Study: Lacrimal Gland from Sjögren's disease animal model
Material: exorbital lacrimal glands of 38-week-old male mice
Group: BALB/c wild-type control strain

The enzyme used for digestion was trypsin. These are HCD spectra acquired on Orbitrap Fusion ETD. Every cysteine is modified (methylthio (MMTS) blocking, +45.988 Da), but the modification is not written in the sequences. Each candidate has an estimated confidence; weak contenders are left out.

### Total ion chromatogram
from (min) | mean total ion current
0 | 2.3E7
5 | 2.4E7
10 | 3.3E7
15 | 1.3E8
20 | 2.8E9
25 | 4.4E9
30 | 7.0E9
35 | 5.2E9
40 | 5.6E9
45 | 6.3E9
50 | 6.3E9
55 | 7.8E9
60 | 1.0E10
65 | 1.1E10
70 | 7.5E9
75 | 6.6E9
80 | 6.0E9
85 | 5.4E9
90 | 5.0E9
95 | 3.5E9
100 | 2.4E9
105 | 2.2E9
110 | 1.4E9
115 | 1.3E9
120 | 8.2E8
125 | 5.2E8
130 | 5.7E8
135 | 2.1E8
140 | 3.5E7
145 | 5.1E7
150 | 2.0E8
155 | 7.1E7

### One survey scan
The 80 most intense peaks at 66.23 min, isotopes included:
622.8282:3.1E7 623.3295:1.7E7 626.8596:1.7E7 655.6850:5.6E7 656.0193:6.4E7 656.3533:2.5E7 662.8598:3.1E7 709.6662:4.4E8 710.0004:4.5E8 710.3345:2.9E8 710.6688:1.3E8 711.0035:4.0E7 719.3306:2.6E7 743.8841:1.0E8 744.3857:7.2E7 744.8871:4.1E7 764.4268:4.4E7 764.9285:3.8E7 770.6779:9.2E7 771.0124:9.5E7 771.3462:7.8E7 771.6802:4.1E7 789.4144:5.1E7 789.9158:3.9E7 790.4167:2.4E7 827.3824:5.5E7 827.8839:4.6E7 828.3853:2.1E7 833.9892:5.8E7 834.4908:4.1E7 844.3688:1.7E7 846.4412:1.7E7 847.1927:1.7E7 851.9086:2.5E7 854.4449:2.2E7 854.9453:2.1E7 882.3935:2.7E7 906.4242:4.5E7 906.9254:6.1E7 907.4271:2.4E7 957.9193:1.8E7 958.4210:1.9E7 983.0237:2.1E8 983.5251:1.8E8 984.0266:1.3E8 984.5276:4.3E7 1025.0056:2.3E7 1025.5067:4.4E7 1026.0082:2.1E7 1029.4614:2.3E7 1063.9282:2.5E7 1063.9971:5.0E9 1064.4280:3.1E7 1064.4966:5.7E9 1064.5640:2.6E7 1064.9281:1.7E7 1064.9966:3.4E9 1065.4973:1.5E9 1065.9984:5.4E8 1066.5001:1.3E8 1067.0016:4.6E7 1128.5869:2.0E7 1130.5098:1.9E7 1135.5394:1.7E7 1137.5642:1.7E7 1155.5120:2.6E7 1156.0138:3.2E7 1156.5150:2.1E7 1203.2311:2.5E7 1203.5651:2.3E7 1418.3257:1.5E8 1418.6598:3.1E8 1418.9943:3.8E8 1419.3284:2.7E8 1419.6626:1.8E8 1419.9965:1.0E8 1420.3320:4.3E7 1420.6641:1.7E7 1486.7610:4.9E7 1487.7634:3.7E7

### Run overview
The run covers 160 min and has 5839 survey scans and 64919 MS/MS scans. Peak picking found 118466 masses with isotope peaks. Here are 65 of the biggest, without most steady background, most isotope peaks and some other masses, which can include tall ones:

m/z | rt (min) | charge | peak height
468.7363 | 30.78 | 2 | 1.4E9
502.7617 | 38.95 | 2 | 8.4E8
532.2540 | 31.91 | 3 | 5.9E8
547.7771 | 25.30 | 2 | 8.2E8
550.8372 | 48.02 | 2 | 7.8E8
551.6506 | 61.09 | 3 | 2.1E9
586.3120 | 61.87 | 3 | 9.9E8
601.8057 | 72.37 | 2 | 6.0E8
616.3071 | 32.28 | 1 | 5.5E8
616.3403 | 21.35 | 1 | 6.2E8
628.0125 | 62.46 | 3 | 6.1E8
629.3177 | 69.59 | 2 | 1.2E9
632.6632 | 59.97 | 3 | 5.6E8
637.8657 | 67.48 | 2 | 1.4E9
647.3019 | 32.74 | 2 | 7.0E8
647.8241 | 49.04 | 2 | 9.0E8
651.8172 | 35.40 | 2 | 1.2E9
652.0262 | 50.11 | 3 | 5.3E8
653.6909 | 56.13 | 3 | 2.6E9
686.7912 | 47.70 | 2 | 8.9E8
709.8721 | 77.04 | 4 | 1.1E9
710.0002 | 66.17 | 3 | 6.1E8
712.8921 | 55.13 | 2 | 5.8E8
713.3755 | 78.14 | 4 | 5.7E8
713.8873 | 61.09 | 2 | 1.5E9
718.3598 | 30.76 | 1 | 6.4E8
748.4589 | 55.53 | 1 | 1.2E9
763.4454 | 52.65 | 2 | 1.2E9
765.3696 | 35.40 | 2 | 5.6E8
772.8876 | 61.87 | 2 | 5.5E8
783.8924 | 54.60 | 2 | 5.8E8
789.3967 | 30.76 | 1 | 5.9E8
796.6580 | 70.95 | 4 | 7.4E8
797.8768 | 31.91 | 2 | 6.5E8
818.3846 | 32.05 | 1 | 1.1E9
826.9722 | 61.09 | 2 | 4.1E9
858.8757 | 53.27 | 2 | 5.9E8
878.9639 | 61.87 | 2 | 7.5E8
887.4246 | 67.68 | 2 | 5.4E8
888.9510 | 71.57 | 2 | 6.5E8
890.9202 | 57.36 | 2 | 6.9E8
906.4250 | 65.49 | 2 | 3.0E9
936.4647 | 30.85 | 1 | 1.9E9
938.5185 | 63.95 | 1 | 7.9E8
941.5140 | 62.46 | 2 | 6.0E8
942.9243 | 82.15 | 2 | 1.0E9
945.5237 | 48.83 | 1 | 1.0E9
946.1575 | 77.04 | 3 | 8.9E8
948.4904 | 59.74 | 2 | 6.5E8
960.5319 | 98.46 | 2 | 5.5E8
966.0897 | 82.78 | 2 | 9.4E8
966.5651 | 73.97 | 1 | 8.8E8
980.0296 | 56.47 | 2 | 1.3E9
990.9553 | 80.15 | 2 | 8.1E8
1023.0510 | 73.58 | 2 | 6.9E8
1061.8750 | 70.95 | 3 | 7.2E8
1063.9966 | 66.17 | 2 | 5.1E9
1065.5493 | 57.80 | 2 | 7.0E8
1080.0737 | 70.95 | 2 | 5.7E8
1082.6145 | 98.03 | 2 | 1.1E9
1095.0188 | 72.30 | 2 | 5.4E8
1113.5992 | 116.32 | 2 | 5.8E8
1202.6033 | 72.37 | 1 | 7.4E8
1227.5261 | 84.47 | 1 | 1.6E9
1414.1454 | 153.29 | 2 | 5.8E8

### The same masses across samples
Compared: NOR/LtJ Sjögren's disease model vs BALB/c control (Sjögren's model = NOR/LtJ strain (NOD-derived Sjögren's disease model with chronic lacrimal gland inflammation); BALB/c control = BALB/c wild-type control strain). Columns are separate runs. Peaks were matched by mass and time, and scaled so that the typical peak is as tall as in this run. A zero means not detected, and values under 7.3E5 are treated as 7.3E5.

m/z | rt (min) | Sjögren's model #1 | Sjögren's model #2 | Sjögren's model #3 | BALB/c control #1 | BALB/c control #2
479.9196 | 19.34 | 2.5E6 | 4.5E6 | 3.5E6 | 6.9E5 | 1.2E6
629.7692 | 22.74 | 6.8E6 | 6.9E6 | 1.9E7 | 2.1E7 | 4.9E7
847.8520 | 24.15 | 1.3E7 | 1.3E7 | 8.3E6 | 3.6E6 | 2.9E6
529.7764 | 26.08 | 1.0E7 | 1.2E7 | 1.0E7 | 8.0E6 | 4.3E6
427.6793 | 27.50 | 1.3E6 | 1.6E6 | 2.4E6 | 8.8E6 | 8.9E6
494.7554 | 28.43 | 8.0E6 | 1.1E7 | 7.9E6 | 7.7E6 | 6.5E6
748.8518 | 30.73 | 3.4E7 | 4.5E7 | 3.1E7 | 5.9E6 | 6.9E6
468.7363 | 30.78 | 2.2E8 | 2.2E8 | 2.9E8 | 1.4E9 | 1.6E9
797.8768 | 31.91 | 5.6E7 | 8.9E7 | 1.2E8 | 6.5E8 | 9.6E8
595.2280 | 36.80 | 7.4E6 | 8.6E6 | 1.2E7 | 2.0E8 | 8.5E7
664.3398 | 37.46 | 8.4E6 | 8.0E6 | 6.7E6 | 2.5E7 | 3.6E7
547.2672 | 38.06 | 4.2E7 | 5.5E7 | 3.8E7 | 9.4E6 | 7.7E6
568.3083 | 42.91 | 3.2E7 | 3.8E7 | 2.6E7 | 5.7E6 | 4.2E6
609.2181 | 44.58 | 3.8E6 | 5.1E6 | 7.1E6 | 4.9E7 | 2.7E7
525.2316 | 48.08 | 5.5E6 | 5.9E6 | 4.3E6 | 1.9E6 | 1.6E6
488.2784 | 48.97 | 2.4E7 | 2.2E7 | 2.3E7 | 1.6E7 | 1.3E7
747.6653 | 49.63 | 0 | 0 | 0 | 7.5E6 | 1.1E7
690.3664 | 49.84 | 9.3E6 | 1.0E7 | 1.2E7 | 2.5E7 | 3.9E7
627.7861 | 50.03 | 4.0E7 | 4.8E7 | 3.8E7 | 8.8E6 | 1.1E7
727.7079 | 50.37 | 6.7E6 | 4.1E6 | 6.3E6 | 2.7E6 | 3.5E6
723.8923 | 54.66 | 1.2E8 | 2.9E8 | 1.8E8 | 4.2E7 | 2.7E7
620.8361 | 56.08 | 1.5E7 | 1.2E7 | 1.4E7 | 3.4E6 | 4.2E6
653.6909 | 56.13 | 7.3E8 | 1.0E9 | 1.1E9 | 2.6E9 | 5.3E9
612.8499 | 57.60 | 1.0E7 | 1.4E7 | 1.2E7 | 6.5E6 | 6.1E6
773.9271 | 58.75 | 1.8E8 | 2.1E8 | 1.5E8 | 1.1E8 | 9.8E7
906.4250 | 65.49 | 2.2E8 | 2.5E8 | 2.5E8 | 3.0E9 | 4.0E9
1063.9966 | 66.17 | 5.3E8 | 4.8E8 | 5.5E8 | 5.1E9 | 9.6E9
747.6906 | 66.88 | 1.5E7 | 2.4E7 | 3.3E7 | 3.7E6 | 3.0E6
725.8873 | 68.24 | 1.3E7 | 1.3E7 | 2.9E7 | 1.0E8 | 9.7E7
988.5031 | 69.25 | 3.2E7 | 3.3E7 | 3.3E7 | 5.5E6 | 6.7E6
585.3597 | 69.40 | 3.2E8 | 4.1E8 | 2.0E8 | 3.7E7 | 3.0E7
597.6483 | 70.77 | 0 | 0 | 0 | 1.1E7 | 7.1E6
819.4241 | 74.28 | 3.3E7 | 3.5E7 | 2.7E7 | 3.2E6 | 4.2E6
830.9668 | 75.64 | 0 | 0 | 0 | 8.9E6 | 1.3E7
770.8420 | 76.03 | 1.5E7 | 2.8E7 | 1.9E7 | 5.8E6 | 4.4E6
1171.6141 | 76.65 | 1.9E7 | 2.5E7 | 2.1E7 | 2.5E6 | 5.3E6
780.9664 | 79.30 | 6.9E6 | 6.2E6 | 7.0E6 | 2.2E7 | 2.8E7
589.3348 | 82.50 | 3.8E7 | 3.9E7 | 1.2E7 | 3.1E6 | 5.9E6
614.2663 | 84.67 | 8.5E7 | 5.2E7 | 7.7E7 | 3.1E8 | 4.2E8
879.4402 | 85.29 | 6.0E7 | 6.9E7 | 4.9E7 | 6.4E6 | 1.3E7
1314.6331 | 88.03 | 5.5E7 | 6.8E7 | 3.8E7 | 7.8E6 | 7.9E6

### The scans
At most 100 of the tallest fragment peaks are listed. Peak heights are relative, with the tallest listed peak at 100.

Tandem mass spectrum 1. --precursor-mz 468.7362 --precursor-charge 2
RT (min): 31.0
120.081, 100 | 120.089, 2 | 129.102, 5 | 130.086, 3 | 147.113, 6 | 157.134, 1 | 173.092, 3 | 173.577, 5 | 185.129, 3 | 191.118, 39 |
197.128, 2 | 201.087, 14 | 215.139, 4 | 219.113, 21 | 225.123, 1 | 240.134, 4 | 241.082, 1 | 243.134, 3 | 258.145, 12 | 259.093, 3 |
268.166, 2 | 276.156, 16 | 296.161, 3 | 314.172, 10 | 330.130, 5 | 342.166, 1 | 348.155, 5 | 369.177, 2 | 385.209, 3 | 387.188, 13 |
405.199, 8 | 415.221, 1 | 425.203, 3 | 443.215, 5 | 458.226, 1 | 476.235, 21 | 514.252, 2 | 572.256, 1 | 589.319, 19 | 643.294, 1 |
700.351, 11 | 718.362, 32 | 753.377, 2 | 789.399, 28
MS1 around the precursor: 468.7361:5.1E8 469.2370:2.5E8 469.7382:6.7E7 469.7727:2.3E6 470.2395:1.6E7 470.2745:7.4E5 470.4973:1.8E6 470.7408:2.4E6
Ions assigned: 147.11: y1 +K | 276.16: y2 +E | 405.20: y3 +E | 476.24: y4 +A | 589.32: y5 +L | 718.36: y6 +E | 789.40: y7 +A | 219.11: b2 +FA | 348.16: b3 +E | 129.10: y1-H2O | 130.09: y1-NH3 | 258.15: y2-H2O | 387.19: y3-H2O | 458.23: y4-H2O | 700.35: y6-H2O | 191.12: a2 | 157.13: int. LA-CO | 173.09: int. AE-CO | 185.13: int. LA | 201.09: int. AE | 215.14: int. EL-CO | 225.12: int. EL-H2O | 241.08: int. EE-H2O | 243.13: int. EL | 259.09: int. EE | 296.16: int. AEL-H2O | 314.17: int. AEL | 330.13: int. AEE | 385.21: int. AELA | 443.22: int. ELAE | 120.08: F immonium
Best hit: FAELAEEK, 99%

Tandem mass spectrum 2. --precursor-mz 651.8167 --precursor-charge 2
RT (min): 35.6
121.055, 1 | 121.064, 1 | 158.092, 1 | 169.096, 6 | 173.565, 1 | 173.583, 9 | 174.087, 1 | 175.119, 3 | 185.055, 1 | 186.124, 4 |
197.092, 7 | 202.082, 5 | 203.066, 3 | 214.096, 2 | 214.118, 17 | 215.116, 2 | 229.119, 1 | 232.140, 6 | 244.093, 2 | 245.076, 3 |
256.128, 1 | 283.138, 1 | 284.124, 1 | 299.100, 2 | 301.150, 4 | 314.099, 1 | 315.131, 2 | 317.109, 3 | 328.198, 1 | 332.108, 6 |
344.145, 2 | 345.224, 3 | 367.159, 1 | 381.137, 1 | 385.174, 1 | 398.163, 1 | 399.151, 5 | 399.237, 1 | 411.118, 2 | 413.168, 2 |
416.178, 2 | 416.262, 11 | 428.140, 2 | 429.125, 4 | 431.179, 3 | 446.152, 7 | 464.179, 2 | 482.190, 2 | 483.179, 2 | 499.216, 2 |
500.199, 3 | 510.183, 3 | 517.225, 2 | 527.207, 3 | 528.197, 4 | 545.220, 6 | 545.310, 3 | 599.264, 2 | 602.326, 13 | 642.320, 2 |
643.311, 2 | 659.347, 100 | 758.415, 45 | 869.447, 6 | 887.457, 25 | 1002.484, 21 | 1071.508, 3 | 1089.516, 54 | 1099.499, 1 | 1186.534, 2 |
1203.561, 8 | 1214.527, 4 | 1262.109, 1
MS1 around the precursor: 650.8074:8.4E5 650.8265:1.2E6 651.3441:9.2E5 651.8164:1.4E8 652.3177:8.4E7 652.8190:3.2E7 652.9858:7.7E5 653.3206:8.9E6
Ions assigned: 175.12: y1 +R | 232.14: y2 +G | 345.22: y3 +L | 416.26: y4 +A | 545.31: y5 +E | 602.33: y6 +G | 659.35: y7 +G | 758.42: y8 +V | 887.46: y9 +E | 1002.48: y10 +D | 1089.52: y11 +S | 1203.56: y12 +N | 214.12: b2 +VN | 301.15: b3 +S | 416.18: b4 +D | 545.22: b5 +E | 158.09: y1-NH3 | 215.12: y2-NH3 | 328.20: y3-NH3 | 399.24: y4-NH3 | 642.32: y7-NH3 | 869.45: y9-H2O | 1186.53: y12-NH3 | 197.09: b2-NH3 | 283.14: b3-H2O | 284.12: b3-NH3 | 398.16: b4-H2O | 399.15: b4-NH3 | 527.21: b5-H2O | 528.20: b5-NH3 | 186.12: a2 | 517.23: a5 | 643.31: parent-NH3^2 | 174.09: int. NS-CO | 185.06: int. SD-H2O | 202.08: int. NS | 203.07: int. SD | 229.12: int. EV | 244.09: int. GGE | 245.08: int. DE | 299.10: int. NSD-H2O | 314.10: int. SDE-H2O | 315.13: int. GGEA | 317.11: int. NSD | 332.11: int. SDE | 344.15: int. DEV | 431.18: int. SDEV | 446.15: int. NSDE
Best hit: VNSDEVGGEALGR, 99%

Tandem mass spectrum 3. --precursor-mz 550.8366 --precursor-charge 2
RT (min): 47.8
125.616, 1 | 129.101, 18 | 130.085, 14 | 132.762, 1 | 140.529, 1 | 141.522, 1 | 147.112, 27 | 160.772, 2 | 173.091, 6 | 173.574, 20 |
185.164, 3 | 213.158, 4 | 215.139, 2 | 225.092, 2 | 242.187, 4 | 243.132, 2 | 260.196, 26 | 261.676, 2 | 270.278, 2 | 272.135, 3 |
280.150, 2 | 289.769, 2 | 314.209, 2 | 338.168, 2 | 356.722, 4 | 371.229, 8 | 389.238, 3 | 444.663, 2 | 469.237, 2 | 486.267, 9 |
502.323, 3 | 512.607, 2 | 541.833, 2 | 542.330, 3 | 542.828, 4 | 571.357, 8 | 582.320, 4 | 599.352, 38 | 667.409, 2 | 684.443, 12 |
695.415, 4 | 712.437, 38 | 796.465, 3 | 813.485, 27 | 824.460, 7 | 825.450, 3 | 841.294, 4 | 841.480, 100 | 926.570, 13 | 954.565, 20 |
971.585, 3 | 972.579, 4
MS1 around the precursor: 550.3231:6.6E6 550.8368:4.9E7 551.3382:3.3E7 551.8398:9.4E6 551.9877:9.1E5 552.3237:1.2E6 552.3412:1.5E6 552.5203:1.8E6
Ions assigned: 147.11: y1 +K | 260.20: y2 +L | 389.24: y3 +E | 502.32: y4 +L | 486.27: b4 | 599.35: b5 +L | 712.44: b6 +L | 356.72: b6^2 | 841.48: b7 +E | 954.57: b8 +L | 129.10: y1-H2O | 130.09: y1-NH3 | 242.19: y2-H2O | 371.23: y3-H2O | 469.24: b4-NH3 | 582.32: b5-NH3 | 695.42: b6-NH3 | 824.46: b7-NH3 | 571.36: a5 | 684.44: a6 | 813.49: a7 | 926.57: a8 | 541.83: parent-H2O^2 | 542.33: parent-NH3^2 | 215.14: int. LE-CO | 243.13: int. LE | 542.83: parent-NH3^2 isotope
Best hit: SRLELLELK, 99%

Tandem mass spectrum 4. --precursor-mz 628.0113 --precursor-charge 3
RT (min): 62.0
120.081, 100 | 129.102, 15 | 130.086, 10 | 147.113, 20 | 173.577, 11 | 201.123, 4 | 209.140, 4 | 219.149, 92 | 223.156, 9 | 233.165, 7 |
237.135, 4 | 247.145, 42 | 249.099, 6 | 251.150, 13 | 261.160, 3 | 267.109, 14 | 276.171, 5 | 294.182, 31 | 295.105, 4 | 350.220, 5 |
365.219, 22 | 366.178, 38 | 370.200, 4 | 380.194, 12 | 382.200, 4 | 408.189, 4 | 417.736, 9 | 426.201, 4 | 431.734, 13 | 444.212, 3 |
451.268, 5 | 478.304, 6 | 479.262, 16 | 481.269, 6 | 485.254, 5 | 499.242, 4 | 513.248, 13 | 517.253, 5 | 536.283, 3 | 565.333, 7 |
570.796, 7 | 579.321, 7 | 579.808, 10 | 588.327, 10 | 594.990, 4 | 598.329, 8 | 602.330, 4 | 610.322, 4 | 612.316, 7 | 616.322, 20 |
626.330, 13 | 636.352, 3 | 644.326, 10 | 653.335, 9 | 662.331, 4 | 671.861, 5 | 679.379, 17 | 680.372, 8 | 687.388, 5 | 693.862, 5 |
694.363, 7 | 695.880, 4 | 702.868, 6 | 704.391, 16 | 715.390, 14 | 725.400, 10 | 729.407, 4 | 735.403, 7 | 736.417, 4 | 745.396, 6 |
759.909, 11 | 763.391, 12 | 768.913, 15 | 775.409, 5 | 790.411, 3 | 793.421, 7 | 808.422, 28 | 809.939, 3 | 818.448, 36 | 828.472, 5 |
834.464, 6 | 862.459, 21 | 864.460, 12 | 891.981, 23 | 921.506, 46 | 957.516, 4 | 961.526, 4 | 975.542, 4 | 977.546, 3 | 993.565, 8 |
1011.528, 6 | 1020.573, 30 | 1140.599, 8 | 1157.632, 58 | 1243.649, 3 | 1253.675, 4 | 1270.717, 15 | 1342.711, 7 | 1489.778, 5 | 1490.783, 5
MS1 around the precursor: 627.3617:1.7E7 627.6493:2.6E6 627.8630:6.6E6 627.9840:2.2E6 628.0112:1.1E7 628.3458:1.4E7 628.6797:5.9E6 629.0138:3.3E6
Ions assigned: 147.11: y1 +K | 294.18: y2 +F | 365.22: y3 +A | 478.30: y4 +L | 565.33: y5 +S | 679.38: y6 +N | 808.42: y7 +E | 921.51: y8 +L | 1020.57: y9 +V | 1157.63: y10 +H | 579.32: y10^2 | 1270.72: y11 +I | 704.39: y12^2 +H | 768.91: y13^2 +E | 818.45: y14^2 +V | 891.98: y15^2 +F | 594.99: y15^3 | 247.15: b2 +VF | 612.32: b5 +VEH | 725.40: b6 +I | 862.46: b7 +H | 431.73: b7^2 | 961.53: b8 +V | 481.27: b8^2 | 602.33: b10^2 +LE | 702.87: b12^2 +NS | 129.10: y1-H2O | 130.09: y1-NH3 | 276.17: y2-H2O | 790.41: y7-H2O | 1140.60: y10-NH3 | 695.88: y12-NH3^2 | 759.91: y13-H2O^2 | 809.94: y14-NH3^2 | 693.86: b12-H2O^2 | 219.15: a2 | 834.46: a7 | 201.12: int. SL | 209.14: int. HV-CO | 223.16: int. HI-CO | 237.14: int. HV | 249.10: int. EH-H2O | 251.15: int. HI | 267.11: int. EH | 350.22: int. IHV | 366.18: int. VEH | 380.19: int. EHI | 444.21: int. LENS | 479.26: int. VEHI | 513.25: int. FVEH | 517.25: int. EHIH | 120.08: F immonium | 694.36: b12-H2O^2 isotope
Best hit: VFVEHIHVLENSLAFK, 99%

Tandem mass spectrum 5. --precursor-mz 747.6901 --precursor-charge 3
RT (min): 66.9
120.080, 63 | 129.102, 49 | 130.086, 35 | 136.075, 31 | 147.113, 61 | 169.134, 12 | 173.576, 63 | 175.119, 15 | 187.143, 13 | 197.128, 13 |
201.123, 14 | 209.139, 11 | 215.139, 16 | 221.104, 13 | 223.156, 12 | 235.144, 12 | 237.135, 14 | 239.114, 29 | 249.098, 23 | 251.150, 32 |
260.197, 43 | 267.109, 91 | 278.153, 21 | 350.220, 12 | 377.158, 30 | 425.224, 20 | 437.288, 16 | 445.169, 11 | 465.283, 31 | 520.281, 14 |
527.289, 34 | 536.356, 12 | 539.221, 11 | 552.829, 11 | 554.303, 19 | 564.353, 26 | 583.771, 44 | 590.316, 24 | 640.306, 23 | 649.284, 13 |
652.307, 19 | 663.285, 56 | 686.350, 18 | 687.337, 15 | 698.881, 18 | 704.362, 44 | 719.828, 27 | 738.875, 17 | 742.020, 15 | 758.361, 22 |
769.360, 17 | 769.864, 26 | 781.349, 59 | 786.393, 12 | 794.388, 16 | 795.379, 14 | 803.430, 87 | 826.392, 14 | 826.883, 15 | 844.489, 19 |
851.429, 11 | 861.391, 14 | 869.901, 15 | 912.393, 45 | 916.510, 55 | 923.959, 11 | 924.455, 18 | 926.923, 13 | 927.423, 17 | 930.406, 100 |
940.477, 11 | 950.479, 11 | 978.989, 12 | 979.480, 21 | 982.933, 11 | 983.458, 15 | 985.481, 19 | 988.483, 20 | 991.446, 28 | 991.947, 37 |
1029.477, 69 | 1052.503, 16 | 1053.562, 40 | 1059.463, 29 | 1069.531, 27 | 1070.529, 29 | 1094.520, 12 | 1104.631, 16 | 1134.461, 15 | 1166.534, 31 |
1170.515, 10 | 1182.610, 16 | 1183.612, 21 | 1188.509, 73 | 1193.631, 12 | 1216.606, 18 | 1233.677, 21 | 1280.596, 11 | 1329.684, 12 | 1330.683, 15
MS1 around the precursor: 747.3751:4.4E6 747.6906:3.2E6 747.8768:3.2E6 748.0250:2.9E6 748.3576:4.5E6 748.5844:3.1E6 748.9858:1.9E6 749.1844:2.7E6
Ions assigned: 147.11: y1 +K | 260.20: y2 +L | 590.32: y5 +SNE | 704.36: y6 +N | 803.43: y7 +V | 916.51: y8 +L | 1053.56: y9 +H | 527.29: y9^2 | 1182.61: y10 +E | 1329.68: y11 +F | 795.38: y13^2 +EM | 923.96: y16^2 +GSI | 1052.50: y18^2 +EQ | 267.11: b2 +HE | 539.22: b5 +QGS | 652.31: b6 +I | 781.35: b7 +E | 912.39: b8 +M | 1059.46: b9 +F | 1188.51: b10 +E | 663.29: b11^2 +H | 719.83: b12^2 +L | 769.36: b13^2 +V | 826.39: b14^2 +N | 869.90: b15^2 +S | 926.92: b16^2 +N | 991.45: b17^2 +E | 129.10: y1-H2O | 130.09: y1-NH3 | 686.35: y6-H2O | 687.34: y6-NH3 | 786.39: y7-NH3 | 978.99: y17-H2O^2 | 979.48: y17-NH3^2 | 249.10: b2-H2O | 377.16: b3-H2O | 861.39: b15-NH3^2 | 982.93: b17-NH3^2 | 239.11: a2 | 742.02: parent-NH3^3 | 201.12: int. SI | 223.16: int. HL-CO | 251.15: int. HL | 350.22: int. HLV | 445.17: int. NSNE | 120.08: F immonium | 769.86: b13^2 isotope | 924.46: y16^2 isotope | 927.42: b16^2 isotope | 991.95: b17^2 isotope | 1183.61: y10 isotope | 1330.68: y11 isotope
Best hit: HEQGSIEMFEHLVNSNELK, 99%
Another precursor seems to contribute: LTLHVGDGFEFMK, charge 2, m/z 747.38; its peaks: 215.14: b2 | 278.15: y2 | 425.22: y3 | 465.28: b4 | 564.35: b5 | 758.36: y6 | 930.41: y8 | 1029.48: y9 | 1069.53: b10 | 1166.53: y10 | 1216.61: b11

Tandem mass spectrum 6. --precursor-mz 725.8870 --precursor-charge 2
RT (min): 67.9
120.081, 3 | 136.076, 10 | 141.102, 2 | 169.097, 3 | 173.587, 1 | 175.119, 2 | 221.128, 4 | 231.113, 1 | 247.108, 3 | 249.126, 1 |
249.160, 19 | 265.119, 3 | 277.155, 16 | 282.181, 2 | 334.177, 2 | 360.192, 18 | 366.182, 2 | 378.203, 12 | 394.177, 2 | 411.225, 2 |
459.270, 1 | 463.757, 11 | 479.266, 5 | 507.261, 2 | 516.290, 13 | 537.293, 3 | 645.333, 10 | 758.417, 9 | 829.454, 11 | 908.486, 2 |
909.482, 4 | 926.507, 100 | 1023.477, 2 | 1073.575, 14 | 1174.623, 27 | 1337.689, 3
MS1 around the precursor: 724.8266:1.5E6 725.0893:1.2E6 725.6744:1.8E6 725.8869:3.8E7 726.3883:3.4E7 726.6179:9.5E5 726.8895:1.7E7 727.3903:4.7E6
Ions assigned: 175.12: y1 +R | 459.27: y4 +GLN | 516.29: y5 +G | 645.33: y6 +E | 758.42: y7 +L | 829.45: y8 +A | 926.51: y9 +P | 463.76: y9^2 | 1073.58: y10 +F | 537.29: y10^2 | 1174.62: y11 +T | 1337.69: y12 +Y | 277.16: b2 +IY | 378.20: b3 +T | 909.48: y9-NH3 | 360.19: b3-H2O | 507.26: b4-H2O | 249.16: a2 | 141.10: int. PA-CO | 169.10: int. PA | 221.13: int. TF-CO | 231.11: int. TF-H2O | 247.11: int. YT-H2O | 249.13: int. TF | 265.12: int. YT | 282.18: int. PAL | 411.23: int. PALE | 120.08: F immonium | 136.08: Y immonium
Best hit: IYTFPALEGGLNR, 99%

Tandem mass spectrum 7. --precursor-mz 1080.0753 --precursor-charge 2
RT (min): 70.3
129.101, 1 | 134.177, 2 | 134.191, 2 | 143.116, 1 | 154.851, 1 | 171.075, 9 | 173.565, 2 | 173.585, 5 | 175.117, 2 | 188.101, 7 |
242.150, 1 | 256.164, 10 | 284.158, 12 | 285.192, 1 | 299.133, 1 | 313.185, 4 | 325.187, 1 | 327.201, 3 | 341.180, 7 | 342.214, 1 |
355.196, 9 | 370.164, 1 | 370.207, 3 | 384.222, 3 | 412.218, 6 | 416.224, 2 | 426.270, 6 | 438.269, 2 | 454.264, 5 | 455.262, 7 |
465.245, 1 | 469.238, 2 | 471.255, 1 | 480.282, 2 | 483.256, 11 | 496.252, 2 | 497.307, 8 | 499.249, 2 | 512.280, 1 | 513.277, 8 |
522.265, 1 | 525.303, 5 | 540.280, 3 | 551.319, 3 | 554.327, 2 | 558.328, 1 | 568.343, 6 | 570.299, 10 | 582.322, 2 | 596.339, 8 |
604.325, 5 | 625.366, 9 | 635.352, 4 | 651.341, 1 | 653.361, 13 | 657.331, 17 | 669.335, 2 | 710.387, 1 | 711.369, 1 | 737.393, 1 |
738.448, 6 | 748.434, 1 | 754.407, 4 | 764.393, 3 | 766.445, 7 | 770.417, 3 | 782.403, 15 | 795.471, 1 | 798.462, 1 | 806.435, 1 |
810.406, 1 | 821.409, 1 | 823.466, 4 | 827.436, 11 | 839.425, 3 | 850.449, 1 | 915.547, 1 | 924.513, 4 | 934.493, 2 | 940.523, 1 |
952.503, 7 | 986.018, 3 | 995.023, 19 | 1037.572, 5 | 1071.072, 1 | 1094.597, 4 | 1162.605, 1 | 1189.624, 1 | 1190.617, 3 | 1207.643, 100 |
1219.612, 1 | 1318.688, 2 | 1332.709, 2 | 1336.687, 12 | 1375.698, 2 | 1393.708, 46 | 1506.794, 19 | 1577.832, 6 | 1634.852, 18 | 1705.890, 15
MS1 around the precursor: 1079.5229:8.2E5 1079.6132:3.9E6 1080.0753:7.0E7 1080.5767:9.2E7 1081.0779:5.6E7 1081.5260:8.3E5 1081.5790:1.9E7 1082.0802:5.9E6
Ions assigned: 175.12: y1 +R | 416.22: y4 +P(+15.99)GA | 513.28: y5 +P | 570.30: y6 +G | 657.33: y7 +S | 770.42: y8 +I | 827.44: y9 +G | 940.52: y10 +L | 1037.57: y11 +P | 1094.60: y12 +G | 1207.64: y13 +P(+15.99) | 604.33: y13^2 | 1336.69: y14 +E | 1393.71: y15 +G | 1506.79: y16 +L | 1577.83: y17 +A | 1634.85: y18 +G | 1705.89: y19 +A | 995.02: y22^2 +P(+15.99)GI | 284.16: b3 +GLP(+15.99) | 341.18: b4 +G | 454.26: b5 +I | 525.30: b6 +A | 582.32: b7 +G | 653.36: b8 +A | 766.45: b9 +L | 823.47: b10 +G | 952.50: b11 +E | 1219.61: b14 +P(+15.99)GP | 1332.71: b15 +L | 496.25: y5-NH3 | 810.41: y9-NH3 | 1189.62: y13-H2O | 1190.62: y13-NH3 | 1318.69: y14-H2O | 1375.70: y15-H2O | 986.02: y22-H2O^2 | 635.35: b8-H2O | 748.43: b9-H2O | 934.49: b11-H2O | 143.12: a2 | 256.16: a3 | 313.19: a4 | 426.27: a5 | 497.31: a6 | 554.33: a7 | 625.37: a8 | 738.45: a9 | 795.47: a10 | 924.51: a11 | 1071.07: parent-H2O^2 | 171.08: int. P(+15.99)G | 242.15: int. GIA | 325.19: int. GPLG | 355.20: int. P(+15.99)GIA | 412.22: int. P(+15.99)GIAG | 483.26: int. P(+15.99)GIAGA | 551.32: int. P(+15.99)GPLGI
Best hit: GLP(+15.99)GIAGALGEP(+15.99)GPLGISGPP(+15.99)GAR, 75%

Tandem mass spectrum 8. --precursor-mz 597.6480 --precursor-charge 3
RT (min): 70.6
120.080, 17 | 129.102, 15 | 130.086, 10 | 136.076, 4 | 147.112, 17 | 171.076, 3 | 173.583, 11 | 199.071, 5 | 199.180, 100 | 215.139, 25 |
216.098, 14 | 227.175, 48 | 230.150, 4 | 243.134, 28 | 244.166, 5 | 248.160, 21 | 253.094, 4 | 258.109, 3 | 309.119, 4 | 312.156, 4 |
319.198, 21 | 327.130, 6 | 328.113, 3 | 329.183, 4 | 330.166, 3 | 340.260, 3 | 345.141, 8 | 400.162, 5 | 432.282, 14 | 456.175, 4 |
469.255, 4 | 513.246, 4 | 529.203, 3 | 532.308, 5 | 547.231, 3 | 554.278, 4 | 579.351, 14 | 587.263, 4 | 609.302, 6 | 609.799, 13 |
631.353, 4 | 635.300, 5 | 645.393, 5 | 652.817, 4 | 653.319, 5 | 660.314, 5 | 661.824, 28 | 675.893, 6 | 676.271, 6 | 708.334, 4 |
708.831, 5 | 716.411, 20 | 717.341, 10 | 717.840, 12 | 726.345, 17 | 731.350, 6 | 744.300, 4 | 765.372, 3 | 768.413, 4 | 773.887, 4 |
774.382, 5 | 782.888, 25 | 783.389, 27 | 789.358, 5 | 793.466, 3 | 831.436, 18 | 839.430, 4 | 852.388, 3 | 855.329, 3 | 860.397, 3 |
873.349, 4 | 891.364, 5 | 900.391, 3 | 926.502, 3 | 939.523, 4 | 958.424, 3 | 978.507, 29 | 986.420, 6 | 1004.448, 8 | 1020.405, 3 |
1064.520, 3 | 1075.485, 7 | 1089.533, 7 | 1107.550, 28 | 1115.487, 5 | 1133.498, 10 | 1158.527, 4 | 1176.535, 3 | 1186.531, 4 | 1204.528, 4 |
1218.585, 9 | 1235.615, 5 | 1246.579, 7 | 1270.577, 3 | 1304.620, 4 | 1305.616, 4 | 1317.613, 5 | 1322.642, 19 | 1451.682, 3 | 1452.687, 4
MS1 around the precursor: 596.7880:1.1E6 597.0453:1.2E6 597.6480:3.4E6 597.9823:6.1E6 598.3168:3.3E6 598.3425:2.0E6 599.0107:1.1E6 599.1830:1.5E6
Ions assigned: 147.11: y1 +K | 248.16: y2 +T | 319.20: y3 +A | 432.28: y4 +L | 579.35: y5 +F | 716.41: y6 +H | 831.44: y7 +D | 978.51: y8 +F | 1107.55: y9 +E | 554.28: y9^2 | 1235.62: y10 +Q | 1322.64: y11 +S | 661.82: y11^2 | 1451.68: y12 +E | 726.35: y12^2 | 782.89: y13^2 +L | 839.43: y14^2 +L | 227.18: b2 +LL | 340.26: b3 +L | 129.10: y1-H2O | 130.09: y1-NH3 | 230.15: y2-H2O | 1089.53: y9-H2O | 1218.59: y10-NH3 | 609.30: y10-H2O^2 | 609.80: y10-NH3^2 | 1304.62: y11-H2O | 1305.62: y11-NH3 | 652.82: y11-H2O^2 | 717.34: y12-H2O^2 | 773.89: y13-H2O^2 | 199.18: a2 | 215.14: int. LE-CO | 216.10: int. SQ | 243.13: int. LE | 253.09: int. DH | 258.11: int. QE | 312.16: int. LES-H2O | 327.13: int. ESQ-H2O | 330.17: int. LES | 345.14: int. ESQ | 400.16: int. FDH | 469.26: int. HFLA | 513.25: int. DHFL | 529.20: int. EFDH | 547.23: int. FDHF | 120.08: F immonium | 653.32: y11-H2O^2 isotope | 717.84: y12-H2O^2 isotope | 774.38: y13-H2O^2 isotope | 783.39: y13^2 isotope | 1452.69: y12 isotope
Best hit: LLLESQEFDHFLATK, 99%

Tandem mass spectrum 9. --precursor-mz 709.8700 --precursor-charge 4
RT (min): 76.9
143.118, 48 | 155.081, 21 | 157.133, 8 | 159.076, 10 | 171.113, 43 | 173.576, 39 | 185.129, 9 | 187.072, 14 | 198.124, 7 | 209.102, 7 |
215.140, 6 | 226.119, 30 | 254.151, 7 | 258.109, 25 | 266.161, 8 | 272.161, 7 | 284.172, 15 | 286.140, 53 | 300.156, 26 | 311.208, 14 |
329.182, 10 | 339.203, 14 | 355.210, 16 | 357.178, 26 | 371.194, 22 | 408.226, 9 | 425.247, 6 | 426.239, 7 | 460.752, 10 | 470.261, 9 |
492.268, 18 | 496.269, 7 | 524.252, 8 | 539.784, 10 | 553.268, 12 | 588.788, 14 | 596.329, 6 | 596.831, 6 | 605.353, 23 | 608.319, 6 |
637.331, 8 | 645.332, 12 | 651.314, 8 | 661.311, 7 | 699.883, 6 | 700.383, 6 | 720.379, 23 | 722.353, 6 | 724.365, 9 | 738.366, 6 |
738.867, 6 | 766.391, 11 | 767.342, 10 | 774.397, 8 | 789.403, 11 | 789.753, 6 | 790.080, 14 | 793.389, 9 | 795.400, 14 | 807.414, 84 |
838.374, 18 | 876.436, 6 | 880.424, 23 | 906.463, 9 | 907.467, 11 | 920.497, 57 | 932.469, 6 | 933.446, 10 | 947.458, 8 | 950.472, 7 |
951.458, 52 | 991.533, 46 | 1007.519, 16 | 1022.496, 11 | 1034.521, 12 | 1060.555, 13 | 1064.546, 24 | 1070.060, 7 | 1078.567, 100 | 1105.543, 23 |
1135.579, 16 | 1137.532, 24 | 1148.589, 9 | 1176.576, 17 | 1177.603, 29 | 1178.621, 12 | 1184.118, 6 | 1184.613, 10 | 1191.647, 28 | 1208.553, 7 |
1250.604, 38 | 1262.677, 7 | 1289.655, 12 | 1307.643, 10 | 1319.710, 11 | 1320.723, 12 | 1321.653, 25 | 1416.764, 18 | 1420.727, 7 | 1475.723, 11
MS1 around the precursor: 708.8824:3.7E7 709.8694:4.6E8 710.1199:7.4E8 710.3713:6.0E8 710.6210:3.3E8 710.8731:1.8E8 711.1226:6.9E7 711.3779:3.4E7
Ions assigned: 284.17: y2 +HK | 355.21: y3 +A | 492.27: y4 +H | 605.35: y5 +L | 720.38: y6 +D | 807.41: y7 +S | 920.50: y8 +L | 460.75: y8^2 | 991.53: y9 +A | 496.27: y9^2 | 1078.57: y10 +S | 539.78: y10^2 | 1191.65: y11 +L | 596.33: y11^2 | 1262.68: y12 +A | 1319.71: y13 +G | 1416.76: y14 +P | 1148.59: y23^2 | 1184.12: y24^2 +A | 171.11: b2 +VA | 286.14: b3 +D | 357.18: b4 +A | 470.26: b5 +L | 266.16: y2-H2O | 789.40: y7-H2O | 1060.56: y10-H2O | 699.88: y14-H2O^2 | 143.12: a2 | 329.18: a4 | 155.08: int. PG | 157.13: int. AL-CO | 159.08: int. AS | 185.13: int. AL | 187.07: int. AD | 209.10: int. HA | 226.12: int. PGA | 254.15: int. LAS-H2O | 258.11: int. ADA | 272.16: int. LAS | 300.16: int. DAL | 339.20: int. LPGA | 371.19: int. ADAL | 426.24: int. PGALS | 596.83: y11^2 isotope | 700.38: y14-H2O^2 isotope | 1184.61: y24^2 isotope | 1320.72: y13 isotope
Best hit: VADALASAAGHLDDLPGALSALSDLHAHK, 99%

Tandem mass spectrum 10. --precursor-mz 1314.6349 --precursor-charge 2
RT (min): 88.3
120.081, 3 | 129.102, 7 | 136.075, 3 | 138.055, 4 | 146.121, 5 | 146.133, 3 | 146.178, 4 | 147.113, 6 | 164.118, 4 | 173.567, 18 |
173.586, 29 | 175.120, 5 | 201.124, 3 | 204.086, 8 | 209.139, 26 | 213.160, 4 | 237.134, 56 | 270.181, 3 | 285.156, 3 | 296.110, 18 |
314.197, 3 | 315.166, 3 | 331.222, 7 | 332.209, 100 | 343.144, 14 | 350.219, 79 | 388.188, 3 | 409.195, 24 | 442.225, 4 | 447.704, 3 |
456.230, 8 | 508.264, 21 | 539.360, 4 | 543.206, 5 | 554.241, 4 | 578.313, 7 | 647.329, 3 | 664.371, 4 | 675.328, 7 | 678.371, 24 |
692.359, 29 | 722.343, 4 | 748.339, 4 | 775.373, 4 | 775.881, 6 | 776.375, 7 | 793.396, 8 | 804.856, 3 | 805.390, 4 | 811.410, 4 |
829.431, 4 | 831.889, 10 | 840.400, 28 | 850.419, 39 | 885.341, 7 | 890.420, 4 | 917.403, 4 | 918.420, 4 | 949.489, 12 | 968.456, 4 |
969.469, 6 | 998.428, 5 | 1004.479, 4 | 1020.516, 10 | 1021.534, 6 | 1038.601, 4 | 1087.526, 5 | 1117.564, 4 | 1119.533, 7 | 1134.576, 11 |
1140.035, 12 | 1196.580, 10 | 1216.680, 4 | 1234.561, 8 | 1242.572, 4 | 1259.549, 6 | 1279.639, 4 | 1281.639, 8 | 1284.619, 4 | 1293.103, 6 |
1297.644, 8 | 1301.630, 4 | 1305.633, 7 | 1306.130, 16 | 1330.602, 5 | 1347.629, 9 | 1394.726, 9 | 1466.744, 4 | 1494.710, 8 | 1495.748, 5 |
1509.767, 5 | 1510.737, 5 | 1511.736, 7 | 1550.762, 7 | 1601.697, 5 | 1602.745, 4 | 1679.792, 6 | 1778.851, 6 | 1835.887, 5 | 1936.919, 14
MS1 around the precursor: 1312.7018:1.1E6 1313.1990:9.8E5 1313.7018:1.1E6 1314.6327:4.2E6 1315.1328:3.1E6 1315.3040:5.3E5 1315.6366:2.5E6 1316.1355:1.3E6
Ions assigned: 147.11: y1 +K | 296.11: y2 +C | 409.20: y3 +L | 508.26: y4 +V | 678.37: y6 +GI | 793.40: y7 +D | 850.42: y8 +G | 949.49: y9 +V | 1020.52: y10 +A | 1134.58: y11 +N | 1281.64: y12 +F | 1394.73: y13 +L | 1509.77: y14 +D | 1936.92: y18 | 1140.04: y21^2 +PMN | 1196.58: y22^2 +I | 237.13: b2 +HV | 350.22: b3 +I | 578.31: b5 +PM | 692.36: b6 +N | 1119.53: b10 | 1234.56: b11 +D | 1347.63: b12 +L | 1494.71: b13 +F | 1679.79: b15 +NA | 840.40: b15^2 | 1778.85: b16 +V | 1835.89: b17 +G | 129.10: y1-H2O | 775.37: y7-H2O | 776.38: y7-NH3 | 332.21: b3-H2O | 675.33: b6-NH3 | 1330.60: b12-NH3 | 831.89: b15-NH3^2 | 209.14: a2 | 1305.63: parent-H2O^2 | 1306.13: parent-NH3^2 | 213.16: int. VI | 270.18: int. GIV | 285.16: int. NAV | 343.14: int. PMN | 456.23: int. IPMN | 543.21: int. PNTDD | 554.24: int. PMNPN | 120.08: F immonium
Best hit: HVIPMNPNTDDLFNAVGDGIVLCK, 99%

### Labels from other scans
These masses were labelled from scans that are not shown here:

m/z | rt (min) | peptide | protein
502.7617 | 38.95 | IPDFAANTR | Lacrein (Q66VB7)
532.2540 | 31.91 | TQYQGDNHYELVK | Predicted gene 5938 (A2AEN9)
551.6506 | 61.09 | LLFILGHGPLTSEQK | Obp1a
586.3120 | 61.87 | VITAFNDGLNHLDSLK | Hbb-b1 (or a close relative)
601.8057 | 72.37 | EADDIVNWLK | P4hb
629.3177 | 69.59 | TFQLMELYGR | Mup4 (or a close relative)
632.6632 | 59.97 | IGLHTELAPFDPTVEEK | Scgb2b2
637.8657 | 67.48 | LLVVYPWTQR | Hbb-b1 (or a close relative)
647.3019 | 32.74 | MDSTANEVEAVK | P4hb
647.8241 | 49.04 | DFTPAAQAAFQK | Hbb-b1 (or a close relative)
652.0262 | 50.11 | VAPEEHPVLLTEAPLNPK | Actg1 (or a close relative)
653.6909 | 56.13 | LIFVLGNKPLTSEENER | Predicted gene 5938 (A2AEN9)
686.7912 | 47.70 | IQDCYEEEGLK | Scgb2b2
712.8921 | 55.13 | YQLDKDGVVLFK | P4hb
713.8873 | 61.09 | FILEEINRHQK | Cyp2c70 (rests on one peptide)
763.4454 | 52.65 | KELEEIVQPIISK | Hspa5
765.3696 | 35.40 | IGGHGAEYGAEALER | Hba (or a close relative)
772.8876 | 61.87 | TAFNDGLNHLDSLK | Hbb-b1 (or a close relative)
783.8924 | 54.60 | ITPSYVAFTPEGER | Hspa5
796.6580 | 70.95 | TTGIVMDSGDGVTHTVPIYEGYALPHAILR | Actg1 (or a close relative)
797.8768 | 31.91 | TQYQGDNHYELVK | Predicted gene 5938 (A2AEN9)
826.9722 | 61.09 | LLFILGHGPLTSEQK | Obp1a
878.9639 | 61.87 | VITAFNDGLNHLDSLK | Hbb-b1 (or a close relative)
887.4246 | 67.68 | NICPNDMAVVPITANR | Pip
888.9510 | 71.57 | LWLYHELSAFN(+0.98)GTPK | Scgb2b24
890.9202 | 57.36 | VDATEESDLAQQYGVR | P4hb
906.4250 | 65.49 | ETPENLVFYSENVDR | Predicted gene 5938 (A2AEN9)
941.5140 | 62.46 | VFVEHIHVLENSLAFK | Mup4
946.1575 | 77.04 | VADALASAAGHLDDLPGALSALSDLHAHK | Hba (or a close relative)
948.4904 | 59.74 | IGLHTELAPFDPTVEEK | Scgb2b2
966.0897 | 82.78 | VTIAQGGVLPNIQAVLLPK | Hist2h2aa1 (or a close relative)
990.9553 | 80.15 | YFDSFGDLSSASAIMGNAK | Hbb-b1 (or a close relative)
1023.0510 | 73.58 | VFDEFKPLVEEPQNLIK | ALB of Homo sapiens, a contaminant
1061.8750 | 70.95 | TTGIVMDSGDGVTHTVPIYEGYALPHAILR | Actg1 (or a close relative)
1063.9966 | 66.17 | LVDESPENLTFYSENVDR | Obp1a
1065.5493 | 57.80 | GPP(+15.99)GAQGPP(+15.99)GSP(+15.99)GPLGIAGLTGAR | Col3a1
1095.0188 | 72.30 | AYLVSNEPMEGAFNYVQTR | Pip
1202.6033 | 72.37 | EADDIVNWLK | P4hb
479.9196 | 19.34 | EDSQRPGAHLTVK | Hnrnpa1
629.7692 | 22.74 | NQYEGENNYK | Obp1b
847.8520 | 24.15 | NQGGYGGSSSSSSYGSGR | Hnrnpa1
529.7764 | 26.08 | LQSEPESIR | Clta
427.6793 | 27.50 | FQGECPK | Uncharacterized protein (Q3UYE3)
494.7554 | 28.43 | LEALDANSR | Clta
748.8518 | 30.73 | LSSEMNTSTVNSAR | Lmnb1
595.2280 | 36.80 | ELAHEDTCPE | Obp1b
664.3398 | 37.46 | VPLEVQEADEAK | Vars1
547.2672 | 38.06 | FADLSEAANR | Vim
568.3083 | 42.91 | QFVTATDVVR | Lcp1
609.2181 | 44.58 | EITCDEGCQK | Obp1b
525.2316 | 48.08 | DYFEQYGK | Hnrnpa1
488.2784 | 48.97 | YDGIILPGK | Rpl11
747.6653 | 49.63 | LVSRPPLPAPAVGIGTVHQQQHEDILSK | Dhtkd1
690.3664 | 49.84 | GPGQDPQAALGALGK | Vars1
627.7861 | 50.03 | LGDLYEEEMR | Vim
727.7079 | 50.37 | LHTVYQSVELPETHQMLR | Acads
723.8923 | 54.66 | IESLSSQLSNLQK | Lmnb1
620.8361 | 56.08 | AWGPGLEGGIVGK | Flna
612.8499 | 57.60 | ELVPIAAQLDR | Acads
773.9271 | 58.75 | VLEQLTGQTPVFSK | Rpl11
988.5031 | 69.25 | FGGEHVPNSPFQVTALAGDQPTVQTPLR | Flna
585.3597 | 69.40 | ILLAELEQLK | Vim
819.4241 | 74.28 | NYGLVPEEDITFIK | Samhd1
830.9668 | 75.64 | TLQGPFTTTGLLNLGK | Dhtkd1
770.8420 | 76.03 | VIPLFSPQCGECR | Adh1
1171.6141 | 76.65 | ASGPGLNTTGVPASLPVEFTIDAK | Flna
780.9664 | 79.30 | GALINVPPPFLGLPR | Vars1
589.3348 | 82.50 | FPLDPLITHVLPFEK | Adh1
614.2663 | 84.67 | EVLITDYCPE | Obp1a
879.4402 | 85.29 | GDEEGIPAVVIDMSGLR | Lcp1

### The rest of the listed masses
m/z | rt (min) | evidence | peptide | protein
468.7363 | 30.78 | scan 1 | FAELAEEK | Obp1a
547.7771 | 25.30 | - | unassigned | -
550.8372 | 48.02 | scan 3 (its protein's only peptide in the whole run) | SRLELLELK | Sh3d21 (rests on one peptide)
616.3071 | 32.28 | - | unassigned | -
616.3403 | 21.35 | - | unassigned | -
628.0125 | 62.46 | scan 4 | VFVEHIHVLENSLAFK | Mup4
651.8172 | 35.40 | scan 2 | VNSDEVGGEALGR | Hbb-b1 (or a close relative)
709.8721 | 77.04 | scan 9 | VADALASAAGHLDDLPGALSALSDLHAHK | Hba (or a close relative)
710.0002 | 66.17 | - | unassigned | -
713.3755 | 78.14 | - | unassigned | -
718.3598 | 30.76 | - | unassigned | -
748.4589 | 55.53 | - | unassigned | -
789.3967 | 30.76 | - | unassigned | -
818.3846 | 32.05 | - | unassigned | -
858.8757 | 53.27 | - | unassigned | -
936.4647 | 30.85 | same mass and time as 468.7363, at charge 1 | FAELAEEK | Obp1a
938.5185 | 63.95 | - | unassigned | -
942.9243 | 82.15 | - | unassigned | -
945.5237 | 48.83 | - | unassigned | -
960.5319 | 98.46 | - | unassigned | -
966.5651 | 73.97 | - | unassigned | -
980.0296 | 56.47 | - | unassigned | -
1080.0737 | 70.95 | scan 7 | GLP(+15.99)GIAGALGEP(+15.99)GPLGISGPP(+15.99)GAR (uncertain) | Col1a2, if the peptide is right
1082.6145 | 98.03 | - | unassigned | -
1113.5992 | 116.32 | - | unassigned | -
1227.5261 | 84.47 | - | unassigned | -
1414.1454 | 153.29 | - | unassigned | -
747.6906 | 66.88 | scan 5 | HEQGSIEMFEHLVNSNELK | Samhd1
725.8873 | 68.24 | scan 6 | IYTFPALEGGLNR | Uncharacterized protein (Q3UYE3)
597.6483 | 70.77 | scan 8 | LLLESQEFDHFLATK | Dhtkd1
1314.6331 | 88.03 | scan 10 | HVIPMNPNTDDLFNAVGDGIVLCK | Lcp1

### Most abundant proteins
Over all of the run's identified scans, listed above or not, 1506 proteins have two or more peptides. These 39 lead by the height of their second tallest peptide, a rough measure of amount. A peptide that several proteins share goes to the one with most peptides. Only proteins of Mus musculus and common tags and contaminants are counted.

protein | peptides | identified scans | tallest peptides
Odorant-binding protein 1a (Obp1a, Q9D3H2) | 34 | 293 | 5.1E9 4.1E9 1.4E9
Predicted gene 5938 (Gm5938, A2AEN9) | 22 | 118 | 3.0E9 2.6E9 6.5E8
Hemoglobin subunit beta-1 (Hbb-b1, P02088) | 43 | 190 | 1.4E9 1.2E9 9.9E8
Endoplasmic reticulum chaperone BiP (Hspa5, P20029) | 56 | 305 | 1.2E9 8.8E8 5.8E8
Protein disulfide-isomerase (P4hb, P09103) | 73 | 794 | 7.0E8 6.9E8 6.8E8
Secretoglobin family 2B member 2 (Scgb2b2, Q6UGQ3) | 11 | 120 | 8.9E8 6.5E8 2.8E8
Major urinary protein 4 (Mup4, P11590) | 37 | 608 | 1.2E9 6.1E8 5.2E8
Actin, cytoplasmic 2 (Actg1, P63260) | 40 | 301 | 7.4E8 6.0E8 5.3E8
Hemoglobin subunit alpha (Hba, P01942) | 41 | 232 | 1.1E9 5.6E8 4.0E8
Prolactin-inducible protein homolog (Pip, P02816) | 13 | 173 | 5.4E8 5.4E8 2.0E8
Collagen alpha-1(III) chain (Col3a1, P08121) | 36 | 119 | 7.0E8 4.4E8 4.0E8
Albumin (ALB, P02768, Homo sapiens), a common contaminant | 50 | 165 | 6.9E8 4.1E8 2.8E8
Uncharacterized protein (A0ABJ3HPG1) | 14 | 66 | 4.7E8 4.0E8 3.0E7
Protein disulfide-isomerase A3 (Pdia3, P27773) | 55 | 143 | 3.8E8 3.5E8 2.3E8
Histone H2B type 1-C/E/G (H2bc4, Q6ZWY9) (or a close relative) | 8 | 25 | 7.0E8 3.4E8 1.3E8
Collagen alpha-2(I) chain (Col1a2, Q01149) | 26 | 56 | 5.7E8 3.3E8 3.2E8
Anterior gradient protein 2 homolog (Agr2, O88312) | 16 | 135 | 4.8E8 3.1E8 1.7E8
Collagen alpha-1(I) chain (Col1a1, P11087) | 34 | 112 | 4.3E8 2.9E8 2.5E8
Elongation factor 1-alpha 1 (Eef1a1, P10126) | 40 | 195 | 2.9E8 2.6E8 2.0E8
Keratin, type II cytoskeletal 1 (KRT1, P04264, Homo sapiens), a common contaminant | 33 | 60 | 3.3E8 2.6E8 1.5E8
Long-chain fatty acid transport protein 2 (Slc27a2, O35488) | 54 | 189 | 4.7E8 2.5E8 2.4E8
Keratin, type II cytoskeletal 8 (Krt8, P11679) | 35 | 115 | 2.8E8 2.5E8 1.8E8
Histone H2A type 2-A (Hist2h2aa1, Q6GSS7) (or a close relative) | 17 | 63 | 9.4E8 2.4E8 2.3E8
Protein disulfide-isomerase A6 (Pdia6, Q922R8) | 11 | 33 | 4.4E8 2.3E8 1.9E8
Hemoglobin subunit beta-2 (Hbb-b2, P02089) | 9 | 24 | 3.3E8 2.3E8 1.8E8
Lactoperoxidase (Lpo, Q5SW46) | 53 | 232 | 3.9E8 2.0E8 1.7E8
Odorant-binding protein 1b (Obp1b, A2AEP0) | 12 | 100 | 2.2E8 2.0E8 1.8E8
Calreticulin (Calr, P14211) | 44 | 262 | 4.8E8 1.9E8 1.7E8
Transitional endoplasmic reticulum ATPase (Vcp, Q01853) | 48 | 107 | 1.8E8 1.8E8 7.9E7
ABPA2 (Scgb1b2, O35176) | 10 | 31 | 2.4E8 1.7E8 1.1E8
Secretoglobin family 2B member 20 (Scgb2b20, Q9JI02) | 9 | 30 | 2.8E8 1.7E8 1.5E8
Keratin, type I cytoskeletal 18 (Krt18, P05784) | 35 | 128 | 3.9E8 1.6E8 1.4E8
Endoplasmin (Hsp90b1, P08113) | 49 | 266 | 1.8E8 1.5E8 1.2E8
Lipase (Lipo1, F6WYC8) | 21 | 82 | 1.6E8 1.5E8 1.2E8
Peroxisomal multifunctional enzyme type 2 (Hsd17b4, P51660) | 48 | 196 | 2.1E8 1.3E8 1.3E8
Peroxiredoxin-1 (Prdx1, P35700) | 12 | 19 | 1.9E8 1.3E8 9.3E7
Protein LEG1 homolog (Leg1, Q8C6C9) | 11 | 211 | 1.3E8 1.2E8 9.7E7
ATP synthase F(1) complex catalytic subunit beta, mitochondrial (Atp5f1b, P56480) | 36 | 153 | 2.6E8 1.2E8 1.2E8
ATP synthase F(1) complex subunit alpha, mitochondrial (Atp5f1a, Q03265) | 25 | 93 | 1.4E8 1.2E8 1.1E8

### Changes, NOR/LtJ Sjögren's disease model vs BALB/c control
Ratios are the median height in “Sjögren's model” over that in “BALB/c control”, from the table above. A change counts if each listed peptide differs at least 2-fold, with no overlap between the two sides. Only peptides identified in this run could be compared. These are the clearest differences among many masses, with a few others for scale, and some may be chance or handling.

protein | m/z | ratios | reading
Deoxynucleoside triphosphate triphosphohydrolase SAMHD1 (Samhd1, Q60710) | 747.6906, 819.4241 | 7.2, 8.9 | up in Sjögren's model
Plastin-2 (Lcp1, Q61233) | 1314.6331, 879.4402, 568.3083 | 7, 6.2, 6.5 | up in Sjögren's model
Alcohol dehydrogenase 1 (Adh1, P00329) | 770.8420, 589.3348 | 3.7, 8.4 | up in Sjögren's model
Filamin-A (Flna, Q8BTM8) | 988.5031, 620.8361, 1171.6141 | 5.4, 3.7, 5.4 | up in Sjögren's model
Lamin-B1 (Lmnb1, P14733) | 723.8923, 748.8518 | 5.2, 5.3 | up in Sjögren's model
Vimentin (Vim, P20152) | 585.3597, 547.2672, 627.7861 | 9.6, 4.9, 4.04 | up in Sjögren's model
Heterogeneous nuclear ribonucleoprotein A1 (Hnrnpa1, P49312) | 847.8520, 525.2316, 479.9196 | 4, 3.1, 3.6 | up in Sjögren's model
Short-chain specific acyl-CoA dehydrogenase, mitochondrial (Acads, Q07417) | 612.8499, 727.7079 | 1.9, 2.03 | no clear difference
Large ribosomal subunit protein uL5 (Rpl11, Q9CXW4) | 773.9271, 488.2784 | 1.7, 1.6 | no clear difference
Clathrin light chain A (Clta, O08585) | 529.7764, 494.7554 | 1.6, 1.1 | no clear difference
Valine--tRNA ligase (Vars1, Q9Z1Q9) | 664.3398, 690.3664, 780.9664 | 0.26, 0.31, 0.28 | down in Sjögren's model
Uncharacterized protein (Gm5570, Q3UYE3) | 725.8873, 427.6793 | 0.13, 0.18 | down in Sjögren's model
Odorant-binding protein 1a (Obp1a, Q9D3H2) | 1063.9966, 468.7363, 614.2663 | 0.072, 0.15, 0.21 | down in Sjögren's model
Odorant-binding protein 1b (Obp1b, A2AEP0) | 595.2280, 609.2181, 629.7692 | 0.06, 0.13, 0.2 | down in Sjögren's model
Predicted gene 5938 (Gm5938, A2AEN9) | 906.4250, 653.6909, 797.8768 | 0.071, 0.253, 0.11 | down in Sjögren's model
2-oxoadipate dehydrogenase complex component E1 (Dhtkd1, A2ATU0) | 597.6483, 830.9668, 747.6653 | under 0.081, under 0.067, under 0.079 | down in Sjögren's model, where it was not detected